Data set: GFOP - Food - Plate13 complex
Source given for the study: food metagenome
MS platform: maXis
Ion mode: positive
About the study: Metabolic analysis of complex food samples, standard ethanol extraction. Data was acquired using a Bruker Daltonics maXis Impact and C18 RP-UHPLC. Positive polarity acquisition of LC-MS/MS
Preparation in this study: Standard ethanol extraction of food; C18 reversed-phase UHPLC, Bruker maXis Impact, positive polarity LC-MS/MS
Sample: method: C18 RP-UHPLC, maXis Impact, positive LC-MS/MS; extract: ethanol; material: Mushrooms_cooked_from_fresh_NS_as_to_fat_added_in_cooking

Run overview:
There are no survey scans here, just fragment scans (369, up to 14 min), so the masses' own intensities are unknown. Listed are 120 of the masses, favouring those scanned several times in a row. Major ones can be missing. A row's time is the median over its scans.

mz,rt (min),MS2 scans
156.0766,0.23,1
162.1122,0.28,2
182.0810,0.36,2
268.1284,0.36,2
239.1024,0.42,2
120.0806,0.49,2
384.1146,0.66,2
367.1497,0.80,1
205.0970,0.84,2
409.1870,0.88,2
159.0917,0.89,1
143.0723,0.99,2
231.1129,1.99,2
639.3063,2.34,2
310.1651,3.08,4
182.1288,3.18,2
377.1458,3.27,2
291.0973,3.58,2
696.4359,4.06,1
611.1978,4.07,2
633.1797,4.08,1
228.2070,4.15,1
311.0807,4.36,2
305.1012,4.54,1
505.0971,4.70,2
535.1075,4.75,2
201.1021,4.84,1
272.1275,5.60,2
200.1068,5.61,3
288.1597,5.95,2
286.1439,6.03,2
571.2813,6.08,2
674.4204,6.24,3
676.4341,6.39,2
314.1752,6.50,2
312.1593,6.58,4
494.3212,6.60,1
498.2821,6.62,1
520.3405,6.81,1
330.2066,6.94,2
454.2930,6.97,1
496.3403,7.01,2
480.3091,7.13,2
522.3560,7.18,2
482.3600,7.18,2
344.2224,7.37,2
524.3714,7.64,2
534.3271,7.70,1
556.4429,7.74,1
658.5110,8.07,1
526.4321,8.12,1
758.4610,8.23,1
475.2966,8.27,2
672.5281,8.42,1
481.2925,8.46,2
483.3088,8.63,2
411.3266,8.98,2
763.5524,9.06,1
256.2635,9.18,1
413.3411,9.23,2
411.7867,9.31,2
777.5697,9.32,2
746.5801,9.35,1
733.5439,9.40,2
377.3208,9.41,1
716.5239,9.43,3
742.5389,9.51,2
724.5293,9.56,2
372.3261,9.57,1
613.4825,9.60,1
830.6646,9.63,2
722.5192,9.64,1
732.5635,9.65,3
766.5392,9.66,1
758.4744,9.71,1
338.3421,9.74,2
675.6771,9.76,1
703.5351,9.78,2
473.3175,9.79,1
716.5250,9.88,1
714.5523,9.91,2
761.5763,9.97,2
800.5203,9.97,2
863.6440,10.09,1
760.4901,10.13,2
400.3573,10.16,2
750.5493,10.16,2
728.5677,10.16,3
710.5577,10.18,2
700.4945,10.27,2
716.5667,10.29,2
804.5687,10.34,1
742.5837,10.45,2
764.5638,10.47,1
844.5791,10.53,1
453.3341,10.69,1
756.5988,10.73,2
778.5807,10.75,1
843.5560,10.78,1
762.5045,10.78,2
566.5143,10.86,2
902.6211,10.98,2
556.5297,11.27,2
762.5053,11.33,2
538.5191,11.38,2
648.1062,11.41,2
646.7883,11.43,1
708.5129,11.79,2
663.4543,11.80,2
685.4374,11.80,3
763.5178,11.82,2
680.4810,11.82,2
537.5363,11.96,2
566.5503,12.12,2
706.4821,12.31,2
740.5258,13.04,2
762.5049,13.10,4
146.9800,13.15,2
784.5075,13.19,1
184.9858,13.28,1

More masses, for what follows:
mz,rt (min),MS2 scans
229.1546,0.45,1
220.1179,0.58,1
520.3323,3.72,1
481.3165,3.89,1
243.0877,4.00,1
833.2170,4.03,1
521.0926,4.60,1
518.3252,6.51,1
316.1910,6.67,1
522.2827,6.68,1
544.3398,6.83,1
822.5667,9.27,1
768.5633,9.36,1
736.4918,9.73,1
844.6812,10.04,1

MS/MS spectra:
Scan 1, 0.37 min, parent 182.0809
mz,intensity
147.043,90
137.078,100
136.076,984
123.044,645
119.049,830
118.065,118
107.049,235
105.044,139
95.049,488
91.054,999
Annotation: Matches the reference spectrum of Tyrosine. Formula C9H11NO3, ion [M+H]+, structure NC(Cc1ccc(O)cc1)C(=O)O.
Peak assignments:
- 91.054 = C7H7+ benzyl/tropylium
- 95.049 = C6H7O+ (loss of C3H5NO2)
- 107.049 = C7H7O+ hydroxybenzyl
- 118.065 = C8H8N+ (loss of CH2O2 + H2O)
- 119.049 = C8H7O+ (loss of CH5NO2)
- 123.044 = C7H7O2+ (loss of C2H5NO)
- 136.076 = C8H10NO+ tyrosine immonium

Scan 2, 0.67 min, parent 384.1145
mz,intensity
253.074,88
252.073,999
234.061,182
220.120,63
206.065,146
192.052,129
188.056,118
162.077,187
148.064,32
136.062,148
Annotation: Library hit: S-N6-succinyladenosine; C14H17N5O8; [M+H]+; O=C(O)CC(Nc1ncnc2c1ncn2C1OC(CO)C(O)C1O)C(=O)O.
Peak assignments:
- 136.062 = C5H6N5+ protonated adenine
- 162.077 = C7H8N5+
- 192.052 = C7H6N5O2+
- 234.061 = C8H12NO7+
- 252.073 = C9H10N5O4+

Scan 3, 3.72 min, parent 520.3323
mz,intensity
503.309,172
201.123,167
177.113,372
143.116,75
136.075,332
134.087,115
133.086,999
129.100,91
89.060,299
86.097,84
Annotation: Likely undecaethylene glycol, OCCOCCOCCOCCOCCOCCOCCOCCOCCOCCOCCO (C22H46O12, [M+NH4]+). A better scan would help confirm this.
Peak assignments:
- 89.060 = C4H9O2+
- 133.086 = C6H13O3+
- 177.113 = C8H17O4+
Ranked candidates for C22H46O12 [M+NH4]+:
- undecaethylene glycol, OCCOCCOCCOCCOCCOCCOCCOCCOCCOCCOCCO (76%)
- not listed (24%)

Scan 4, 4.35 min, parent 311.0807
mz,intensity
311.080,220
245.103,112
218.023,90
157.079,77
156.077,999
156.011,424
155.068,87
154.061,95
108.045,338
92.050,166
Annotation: Likely Sulfadimethoxine, COc1cc(NS(=O)(=O)c2ccc(N)cc2)nc(OC)n1 (C12H14N4O4S, [M+H]+).
Peak assignments:
- 92.050 = C6H6N+
- 108.045 = C6H6NO+
- 154.061 = C6H8N3O2+
- 156.011 = C6H6NO2S+
- 156.077 = C6H10N3O2+
- 218.023 = C6H8N3O4S+ (loss of C6H7N)
- 245.103 = C12H13N4O2+ (loss of H2O2S)
- 311.080 = precursor
Ranked candidates for C12H14N4O4S [M+H]+:
- Sulfadimethoxine, COc1cc(NS(=O)(=O)c2ccc(N)cc2)nc(OC)n1 (79%)
- sulphamoprine, COc1cc(OC)nc(NS(=O)(=O)c2ccc(N)cc2)n1 (9%)
- Sulfadoxine, COc1ncnc(NS(=O)(=O)c2ccc(N)cc2)c1OC (5%)
- not listed (7%)

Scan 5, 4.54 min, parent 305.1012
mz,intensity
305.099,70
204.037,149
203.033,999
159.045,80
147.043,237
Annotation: Likely Oxypeucedanin, CC(C)(O)C(O)COc1c2ccoc2cc2oc(=O)ccc12 (C16H16O6, [M+H]+).
Peak assignments:
- 147.043 = C9H7O2+
- 203.033 = C11H7O4+
- 305.099 = precursor
Ranked candidates for C16H16O6 [M+H]+:
- Oxypeucedanin, CC(C)(O)C(O)COc1c2ccoc2cc2oc(=O)ccc12 (81%)
- not listed (19%)

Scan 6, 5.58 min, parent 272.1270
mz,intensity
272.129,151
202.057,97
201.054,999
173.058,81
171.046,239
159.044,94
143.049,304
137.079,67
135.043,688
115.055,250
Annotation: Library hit: Piperyline; C16H17NO3; [M+H]+; C1CCN(C(=O)C=CC=Cc2ccc3c(c2)OCO3)C1.
Peak assignments:
- 115.055 = C9H7+
- 135.043 = C8H7O2+
- 143.049 = C10H7O+
- 159.044 = C10H7O2+
- 201.054 = C12H9O3+ (loss of C4H9N)
- 272.129 = precursor

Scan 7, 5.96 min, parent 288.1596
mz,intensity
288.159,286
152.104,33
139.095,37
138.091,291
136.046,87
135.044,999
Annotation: Level 2: Piperanine | C17H21NO3 | [M+H]+ | O=C(C=CCCc1ccc2c(c1)OCO2)N1CCCCC1.
Peak assignments:
- 135.044 = C8H7O2+ methylenedioxybenzyl or methoxybenzoyl
- 138.091 = C8H12NO+
- 288.159 = precursor

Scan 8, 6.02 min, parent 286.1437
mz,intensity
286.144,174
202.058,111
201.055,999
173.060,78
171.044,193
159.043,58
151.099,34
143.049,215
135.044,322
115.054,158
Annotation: Neutral formula C17H19NO3 ([M+H]+); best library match Piperine, SMILES O=C(C=CC=Cc1ccc2c(c1)OCO2)N1CCCCC1.
Peak assignments:
- 115.054 = C9H7+
- 135.044 = C8H7O2+
- 143.049 = C10H7O+
- 159.043 = C10H7O2+
- 171.044 = C11H7O2+
- 173.060 = C11H9O2+
- 201.055 = C12H9O3+ (loss of C5H11N)
- 286.144 = precursor

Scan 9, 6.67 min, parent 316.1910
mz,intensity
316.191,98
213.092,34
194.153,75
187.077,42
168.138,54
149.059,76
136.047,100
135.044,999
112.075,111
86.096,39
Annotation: Level 3: C19H25NO3 | [M+H]+ | piperettine or isomer | O=C(CCCCC=Cc1ccc2c(c1)OCO2)N1CCCCC1.
Peak assignments:
- 112.075 = C6H10NO+
- 135.044 = C8H7O2+
- 194.153 = C12H20NO+
- 316.191 = precursor

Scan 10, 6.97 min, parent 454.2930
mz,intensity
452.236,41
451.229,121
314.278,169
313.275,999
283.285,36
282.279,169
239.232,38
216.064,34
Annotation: Fragments are those of a lysophosphatidylethanolamine. Mass fits LPE 16:0, C21H44NO7P, as [M+H]+.
Peak assignments:
- 282.279 = C18H36NO+
- 313.275 = C19H37O3+

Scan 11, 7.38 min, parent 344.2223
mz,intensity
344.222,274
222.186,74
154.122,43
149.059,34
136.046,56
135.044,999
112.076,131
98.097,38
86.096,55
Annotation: Neutral formula C21H29NO3 ([M+H]+); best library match Piperolein B, SMILES O=C(CCCCCCC=Cc1ccc2c(c1)OCO2)N1CCCCC1. Stereochemistry is not determined.
Peak assignments:
- 86.096 = C5H12N+
- 98.097 = C6H12N+
- 112.076 = C6H10NO+
- 135.044 = C8H7O2+
- 154.122 = C9H16NO+
- 222.186 = C14H24NO+
- 344.222 = precursor

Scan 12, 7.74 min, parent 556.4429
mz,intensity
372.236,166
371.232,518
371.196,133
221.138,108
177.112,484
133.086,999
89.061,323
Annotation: [M+NH4]+ of C28H58O9; a weak lead is Octaethylene glycol monododecyl ether, CCCCCCCCCCCCOCCOCCOCCOCCOCCOCCOCCOCCO or something close to it. Class: Organooxygen compounds. A better scan would help confirm this.
Peak assignments:
- 133.086 = C6H13O3+
- 177.112 = C8H17O4+
- 221.138 = C10H21O5+

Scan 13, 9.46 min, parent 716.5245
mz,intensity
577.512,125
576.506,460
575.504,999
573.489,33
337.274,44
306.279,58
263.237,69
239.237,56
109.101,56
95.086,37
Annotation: Lipid: PE 34:2 (C39H74NO8P, [M+H]+). Only the total of carbons and double bonds is known.
Peak assignments:
- 109.101 = C8H13+
- 239.237 = C16H31O+
- 263.237 = C18H31O+
- 306.279 = C20H36NO+
- 337.274 = C21H37O3+
- 575.504 = C37H67O4+

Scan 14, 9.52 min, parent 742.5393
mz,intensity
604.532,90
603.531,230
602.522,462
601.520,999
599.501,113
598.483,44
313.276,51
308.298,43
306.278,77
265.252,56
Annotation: Lipid: PE 36:3 (C41H76NO8P, [M+H]+).
Peak assignments:
- 265.252 = C18H33O+
- 306.278 = C20H36NO+
- 598.483 = C38H64NO4+
- 599.501 = C39H67O4+
- 601.520 = C39H69O4+

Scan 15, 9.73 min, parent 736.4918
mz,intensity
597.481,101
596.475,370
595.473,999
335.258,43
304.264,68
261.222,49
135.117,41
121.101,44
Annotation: Lipid: PE 36:6 (C41H70NO8P, [M+H]+).
Peak assignments:
- 121.101 = C9H13+
- 135.117 = C10H15+
- 261.222 = C18H29O+
- 304.264 = C20H34NO+
- 335.258 = C21H35O3+
- 595.473 = C39H63O4+

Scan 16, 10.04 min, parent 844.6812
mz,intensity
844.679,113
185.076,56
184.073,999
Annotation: PC 40:1, C48H94NO8P, [M+H]+; phosphatidylcholine by its class-specific fragments.
Peak assignments:
- 184.073 = C5H15NO4P+
- 844.679 = precursor

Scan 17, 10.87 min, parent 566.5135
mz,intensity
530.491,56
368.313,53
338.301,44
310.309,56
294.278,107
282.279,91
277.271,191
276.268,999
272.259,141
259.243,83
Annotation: Likely the lipid Cer 35:2;O3 (C35H67NO4, [M+H]+).
Peak assignments:
- 259.243 = C19H31+
- 272.259 = C16H34NO2+
- 276.268 = C19H34N+
- 282.279 = C18H36NO+
- 294.278 = C19H36NO+
- 310.309 = C20H40NO+
- 530.491 = C35H64NO2+ (loss of 2 H2O)

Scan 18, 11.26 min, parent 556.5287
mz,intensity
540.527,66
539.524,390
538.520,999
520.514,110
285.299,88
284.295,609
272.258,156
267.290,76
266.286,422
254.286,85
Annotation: C34H69NO4, seen as [M+H]+: Cer 34:0;O3.
Peak assignments:
- 272.258 = C16H34NO2+
- 284.295 = C18H38NO+
- 538.520 = C34H68NO3+ (loss of H2O)

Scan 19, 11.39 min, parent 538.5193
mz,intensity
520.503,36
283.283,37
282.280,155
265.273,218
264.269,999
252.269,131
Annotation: [M+H]+ of Cer 18:1;O2/16:0, C34H67NO3 (rule-based lipid annotation). Double-bond positions are not determined.
Peak assignments:
- 252.269 = C17H34N+
- 264.269 = C18H34N+
- 282.280 = C18H36NO+

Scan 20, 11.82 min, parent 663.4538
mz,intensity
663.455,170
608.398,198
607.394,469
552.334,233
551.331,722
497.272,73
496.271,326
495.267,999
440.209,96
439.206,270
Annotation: Level 2: Tris(2,4-di-tert-butylphenyl)phosphate | C42H63O4P | [M+H]+ | CC(C)(C)c1ccc(OP(=O)(Oc2ccc(C(C)(C)C)cc2C(C)(C)C)Oc2ccc(C(C)(C)C)cc2C(C)(C)C)c(C(C)(C)C)c1.
Peak assignments:
- 495.267 = C30H40O4P+
- 551.331 = C34H48O4P+
- 663.455 = precursor

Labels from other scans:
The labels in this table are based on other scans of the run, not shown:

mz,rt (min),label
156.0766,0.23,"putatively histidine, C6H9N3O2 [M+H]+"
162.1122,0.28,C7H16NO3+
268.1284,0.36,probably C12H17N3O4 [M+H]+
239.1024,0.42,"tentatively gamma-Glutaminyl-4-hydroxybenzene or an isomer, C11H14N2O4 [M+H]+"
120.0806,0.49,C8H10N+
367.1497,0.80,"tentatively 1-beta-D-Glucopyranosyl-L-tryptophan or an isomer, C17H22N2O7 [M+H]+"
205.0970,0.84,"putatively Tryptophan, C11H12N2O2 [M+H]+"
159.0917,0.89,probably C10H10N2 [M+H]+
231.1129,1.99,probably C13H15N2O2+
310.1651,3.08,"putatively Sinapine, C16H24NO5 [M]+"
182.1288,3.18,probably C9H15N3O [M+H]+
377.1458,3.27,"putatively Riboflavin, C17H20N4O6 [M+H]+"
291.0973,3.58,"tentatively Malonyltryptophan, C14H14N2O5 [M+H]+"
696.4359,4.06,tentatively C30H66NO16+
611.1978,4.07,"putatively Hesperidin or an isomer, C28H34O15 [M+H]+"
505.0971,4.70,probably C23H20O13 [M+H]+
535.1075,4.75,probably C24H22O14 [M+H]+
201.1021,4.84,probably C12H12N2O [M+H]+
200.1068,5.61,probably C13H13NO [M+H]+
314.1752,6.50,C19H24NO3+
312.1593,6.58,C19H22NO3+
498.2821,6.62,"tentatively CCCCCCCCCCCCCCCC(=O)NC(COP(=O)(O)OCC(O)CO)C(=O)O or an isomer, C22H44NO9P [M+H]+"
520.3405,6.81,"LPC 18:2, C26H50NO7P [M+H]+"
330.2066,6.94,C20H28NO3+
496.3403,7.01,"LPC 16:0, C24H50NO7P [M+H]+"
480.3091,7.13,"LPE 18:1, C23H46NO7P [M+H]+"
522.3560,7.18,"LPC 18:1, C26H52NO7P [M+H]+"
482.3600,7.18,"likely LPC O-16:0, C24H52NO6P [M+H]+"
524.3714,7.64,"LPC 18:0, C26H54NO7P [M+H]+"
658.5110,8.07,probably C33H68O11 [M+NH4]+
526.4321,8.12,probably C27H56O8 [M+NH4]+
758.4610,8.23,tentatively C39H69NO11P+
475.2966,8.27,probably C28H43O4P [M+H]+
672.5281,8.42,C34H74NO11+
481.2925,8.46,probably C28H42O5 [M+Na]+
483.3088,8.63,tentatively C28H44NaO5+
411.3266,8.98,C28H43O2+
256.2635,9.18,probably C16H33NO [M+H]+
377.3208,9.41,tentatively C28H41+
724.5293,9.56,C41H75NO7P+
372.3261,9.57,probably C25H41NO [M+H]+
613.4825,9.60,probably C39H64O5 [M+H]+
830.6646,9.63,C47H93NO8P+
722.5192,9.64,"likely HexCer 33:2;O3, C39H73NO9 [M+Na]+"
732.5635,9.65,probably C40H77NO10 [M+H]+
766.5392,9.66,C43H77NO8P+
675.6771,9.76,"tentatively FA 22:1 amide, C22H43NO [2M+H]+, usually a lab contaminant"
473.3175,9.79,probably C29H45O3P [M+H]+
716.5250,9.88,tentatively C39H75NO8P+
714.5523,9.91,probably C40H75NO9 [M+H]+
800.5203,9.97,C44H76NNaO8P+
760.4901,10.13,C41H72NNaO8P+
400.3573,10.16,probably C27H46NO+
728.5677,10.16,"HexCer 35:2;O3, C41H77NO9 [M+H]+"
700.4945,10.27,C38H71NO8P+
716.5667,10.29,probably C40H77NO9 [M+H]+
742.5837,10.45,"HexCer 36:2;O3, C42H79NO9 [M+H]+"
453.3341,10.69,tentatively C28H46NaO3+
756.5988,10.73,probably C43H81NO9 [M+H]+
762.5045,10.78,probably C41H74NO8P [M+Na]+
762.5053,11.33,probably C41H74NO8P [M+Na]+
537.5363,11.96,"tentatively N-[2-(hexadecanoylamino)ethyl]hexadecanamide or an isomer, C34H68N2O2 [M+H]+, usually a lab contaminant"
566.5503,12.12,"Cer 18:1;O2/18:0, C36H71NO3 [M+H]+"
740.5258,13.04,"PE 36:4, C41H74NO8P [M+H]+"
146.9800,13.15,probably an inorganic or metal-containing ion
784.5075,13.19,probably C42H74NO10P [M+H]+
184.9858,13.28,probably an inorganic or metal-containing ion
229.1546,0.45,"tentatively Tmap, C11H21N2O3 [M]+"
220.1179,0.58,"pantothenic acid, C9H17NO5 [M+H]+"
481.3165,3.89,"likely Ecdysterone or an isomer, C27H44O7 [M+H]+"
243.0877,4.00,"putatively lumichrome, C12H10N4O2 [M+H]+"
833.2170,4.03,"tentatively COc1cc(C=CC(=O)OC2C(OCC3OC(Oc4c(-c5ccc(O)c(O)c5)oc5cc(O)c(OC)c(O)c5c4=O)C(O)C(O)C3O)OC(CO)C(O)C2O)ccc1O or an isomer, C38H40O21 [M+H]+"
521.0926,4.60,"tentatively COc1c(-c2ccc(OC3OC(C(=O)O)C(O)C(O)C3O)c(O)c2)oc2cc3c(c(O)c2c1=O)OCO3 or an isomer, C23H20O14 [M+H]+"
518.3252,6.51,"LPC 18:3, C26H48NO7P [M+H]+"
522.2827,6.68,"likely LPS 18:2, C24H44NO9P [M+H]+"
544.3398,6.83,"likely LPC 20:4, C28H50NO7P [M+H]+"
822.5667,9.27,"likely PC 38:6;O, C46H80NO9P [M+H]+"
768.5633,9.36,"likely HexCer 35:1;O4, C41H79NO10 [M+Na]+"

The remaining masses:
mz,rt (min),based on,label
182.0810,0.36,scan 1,"putatively Tyrosine, C9H11NO3 [M+H]+"
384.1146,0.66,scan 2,"putatively S-N6-succinyladenosine, C14H17N5O8 [M+H]+"
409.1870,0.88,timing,probably [2M+H]+ of the molecule that gives 205.0970 (putatively Tryptophan)
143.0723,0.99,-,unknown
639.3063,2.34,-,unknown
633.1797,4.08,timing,probably [M+Na]+ of the molecule that gives 611.1978 (putatively Hesperidin or an isomer)
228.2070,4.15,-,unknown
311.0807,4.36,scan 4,"likely Sulfadimethoxine, C12H14N4O4S [M+H]+, often an added standard"
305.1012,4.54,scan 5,"likely Oxypeucedanin, C16H16O6 [M+H]+"
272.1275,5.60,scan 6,"putatively Piperyline, C16H17NO3 [M+H]+"
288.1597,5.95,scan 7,"putatively Piperanine, C17H21NO3 [M+H]+"
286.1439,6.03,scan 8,"putatively Piperine, C17H19NO3 [M+H]+"
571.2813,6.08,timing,probably [2M+H]+ of the molecule that gives 286.1439 (putatively Piperine)
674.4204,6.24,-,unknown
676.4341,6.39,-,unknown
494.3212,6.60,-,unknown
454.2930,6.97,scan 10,"LPE 16:0, C21H44NO7P [M+H]+"
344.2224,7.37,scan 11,"putatively Piperolein B, C21H29NO3 [M+H]+"
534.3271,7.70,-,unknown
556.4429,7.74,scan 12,"tentatively Octaethylene glycol monododecyl ether or an isomer, C28H58O9 [M+NH4]+, usually a lab contaminant"
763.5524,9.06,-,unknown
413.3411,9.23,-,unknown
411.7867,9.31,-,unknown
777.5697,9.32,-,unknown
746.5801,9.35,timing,probably [M+H]+ of the molecule that gives 768.5633 (likely HexCer 35:1;O4)
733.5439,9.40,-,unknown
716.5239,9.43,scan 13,"PE 34:2, C39H74NO8P [M+H]+"
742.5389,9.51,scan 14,"PE 36:3, C41H76NO8P [M+H]+"
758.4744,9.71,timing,probably [M+Na]+ of the molecule that gives 736.4918 (PE 36:6)
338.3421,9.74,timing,"probably [M+H]+ of the molecule that gives 675.6771 (tentatively FA 22:1 amide), usually a lab contaminant"
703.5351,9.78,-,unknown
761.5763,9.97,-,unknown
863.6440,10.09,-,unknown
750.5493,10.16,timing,probably [M+Na]+ of the molecule that gives 728.5677 (HexCer 35:2;O3)
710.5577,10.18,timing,probably [M+H-H2O]+ of the molecule that gives 728.5677 (HexCer 35:2;O3)
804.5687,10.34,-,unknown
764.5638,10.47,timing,probably [M+Na]+ of the molecule that gives 742.5837 (HexCer 36:2;O3)
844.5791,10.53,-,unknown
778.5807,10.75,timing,probably [M+Na]+ of the molecule that gives 756.5988 (C43H81NO9)
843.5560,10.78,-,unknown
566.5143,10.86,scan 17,"likely Cer 35:2;O3, C35H67NO4 [M+H]+"
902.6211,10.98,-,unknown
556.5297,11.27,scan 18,"putatively Cer 34:0;O3, C34H69NO4 [M+H]+"
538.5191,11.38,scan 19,"Cer 18:1;O2/16:0, C34H67NO3 [M+H]+"
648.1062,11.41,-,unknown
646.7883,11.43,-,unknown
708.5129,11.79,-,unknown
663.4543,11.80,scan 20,"putatively Tris(2,4-di-tert-butylphenyl)phosphate, C42H63O4P [M+H]+, usually a lab contaminant"
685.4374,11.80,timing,"probably [M+Na]+ of the molecule that gives 663.4543 (putatively Tris(2,4-di-tert-butylphenyl)phosphate), usually a lab contaminant"
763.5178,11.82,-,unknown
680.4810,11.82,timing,"probably [M+NH4]+ of the molecule that gives 663.4543 (putatively Tris(2,4-di-tert-butylphenyl)phosphate), usually a lab contaminant"
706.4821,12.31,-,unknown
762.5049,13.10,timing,probably [M+Na]+ of the molecule that gives 740.5258 (PE 36:4)
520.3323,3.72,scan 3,"likely undecaethylene glycol, C22H46O12 [M+NH4]+, usually a lab contaminant"
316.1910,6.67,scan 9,"tentatively piperettine or an isomer, C19H25NO3 [M+H]+"
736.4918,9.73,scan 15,"PE 36:6, C41H70NO8P [M+H]+"
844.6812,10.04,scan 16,"PC 40:1, C48H94NO8P [M+H]+"

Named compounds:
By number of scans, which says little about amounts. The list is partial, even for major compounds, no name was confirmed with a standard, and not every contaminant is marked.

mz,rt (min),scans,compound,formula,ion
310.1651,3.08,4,putatively Sinapine,C16H24NO5,[M]+
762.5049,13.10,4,PE 36:4,C41H74NO8P,probably [M+Na]+
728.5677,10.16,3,HexCer 35:2;O3,C41H77NO9,[M+H]+
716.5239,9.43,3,PE 34:2,C39H74NO8P,[M+H]+
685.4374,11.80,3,"putatively Tris(2,4-di-tert-butylphenyl)phosphate, usually a lab contaminant",C42H63O4P,probably [M+Na]+
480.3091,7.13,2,LPE 18:1,C23H46NO7P,[M+H]+
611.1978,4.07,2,putatively Hesperidin or an isomer,C28H34O15,[M+H]+
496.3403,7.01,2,LPC 16:0,C24H50NO7P,[M+H]+
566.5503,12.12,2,Cer 18:1;O2/18:0,C36H71NO3,[M+H]+
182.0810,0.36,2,putatively Tyrosine,C9H11NO3,[M+H]+
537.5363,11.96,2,"tentatively N-[2-(hexadecanoylamino)ethyl]hexadecanamide or an isomer, usually a lab contaminant",C34H68N2O2,[M+H]+
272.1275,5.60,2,putatively Piperyline,C16H17NO3,[M+H]+
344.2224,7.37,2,putatively Piperolein B,C21H29NO3,[M+H]+
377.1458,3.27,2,putatively Riboflavin,C17H20N4O6,[M+H]+
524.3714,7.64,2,LPC 18:0,C26H54NO7P,[M+H]+
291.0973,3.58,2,tentatively Malonyltryptophan,C14H14N2O5,[M+H]+
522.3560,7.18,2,LPC 18:1,C26H52NO7P,[M+H]+
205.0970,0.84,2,putatively Tryptophan,C11H12N2O2,[M+H]+
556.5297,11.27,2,putatively Cer 34:0;O3,C34H69NO4,[M+H]+
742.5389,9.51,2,PE 36:3,C41H76NO8P,[M+H]+
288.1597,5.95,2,putatively Piperanine,C17H21NO3,[M+H]+
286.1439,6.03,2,putatively Piperine,C17H19NO3,[M+H]+
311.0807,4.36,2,"likely Sulfadimethoxine, often an added standard",C12H14N4O4S,[M+H]+
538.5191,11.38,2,Cer 18:1;O2/16:0,C34H67NO3,[M+H]+
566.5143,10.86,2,likely Cer 35:2;O3,C35H67NO4,[M+H]+
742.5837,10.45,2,HexCer 36:2;O3,C42H79NO9,[M+H]+
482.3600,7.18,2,likely LPC O-16:0,C24H52NO6P,[M+H]+
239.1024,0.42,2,tentatively gamma-Glutaminyl-4-hydroxybenzene or an isomer,C11H14N2O4,[M+H]+
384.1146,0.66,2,putatively S-N6-succinyladenosine,C14H17N5O8,[M+H]+
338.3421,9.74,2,"tentatively FA 22:1 amide, usually a lab contaminant",C22H43NO,probably [M+H]+
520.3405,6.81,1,LPC 18:2,C26H50NO7P,[M+H]+
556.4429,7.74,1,"tentatively Octaethylene glycol monododecyl ether or an isomer, usually a lab contaminant",C28H58O9,[M+NH4]+
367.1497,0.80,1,tentatively 1-beta-D-Glucopyranosyl-L-tryptophan or an isomer,C17H22N2O7,[M+H]+
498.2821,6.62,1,tentatively CCCCCCCCCCCCCCCC(=O)NC(COP(=O)(O)OCC(O)CO)C(=O)O or an isomer,C22H44NO9P,[M+H]+
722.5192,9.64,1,likely HexCer 33:2;O3,C39H73NO9,[M+Na]+
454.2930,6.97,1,LPE 16:0,C21H44NO7P,[M+H]+
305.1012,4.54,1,likely Oxypeucedanin,C16H16O6,[M+H]+
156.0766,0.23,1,putatively histidine,C6H9N3O2,[M+H]+
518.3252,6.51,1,LPC 18:3,C26H48NO7P,[M+H]+
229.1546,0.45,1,tentatively Tmap,C11H21N2O3,[M]+
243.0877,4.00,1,putatively lumichrome,C12H10N4O2,[M+H]+
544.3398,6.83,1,likely LPC 20:4,C28H50NO7P,[M+H]+
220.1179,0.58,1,pantothenic acid,C9H17NO5,[M+H]+
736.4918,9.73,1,PE 36:6,C41H70NO8P,[M+H]+
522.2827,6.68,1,likely LPS 18:2,C24H44NO9P,[M+H]+
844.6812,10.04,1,PC 40:1,C48H94NO8P,[M+H]+
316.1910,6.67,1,tentatively piperettine or an isomer,C19H25NO3,[M+H]+
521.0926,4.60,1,tentatively COc1c(-c2ccc(OC3OC(C(=O)O)C(O)C(O)C3O)c(O)c2)oc2cc3c(c(O)c2c1=O)OCO3 or an isomer,C23H20O14,[M+H]+
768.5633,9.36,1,likely HexCer 35:1;O4,C41H79NO10,[M+Na]+
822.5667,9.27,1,likely PC 38:6;O,C46H80NO9P,[M+H]+
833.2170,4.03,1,tentatively COc1cc(C=CC(=O)OC2C(OCC3OC(Oc4c(-c5ccc(O)c(O)c5)oc5cc(O)c(OC)c(O)c5c4=O)C(O)C(O)C3O)OC(CO)C(O)C2O)ccc1O or an isomer,C38H40O21,[M+H]+
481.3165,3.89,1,likely Ecdysterone or an isomer,C27H44O7,[M+H]+
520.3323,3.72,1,"likely undecaethylene glycol, usually a lab contaminant",C22H46O12,[M+NH4]+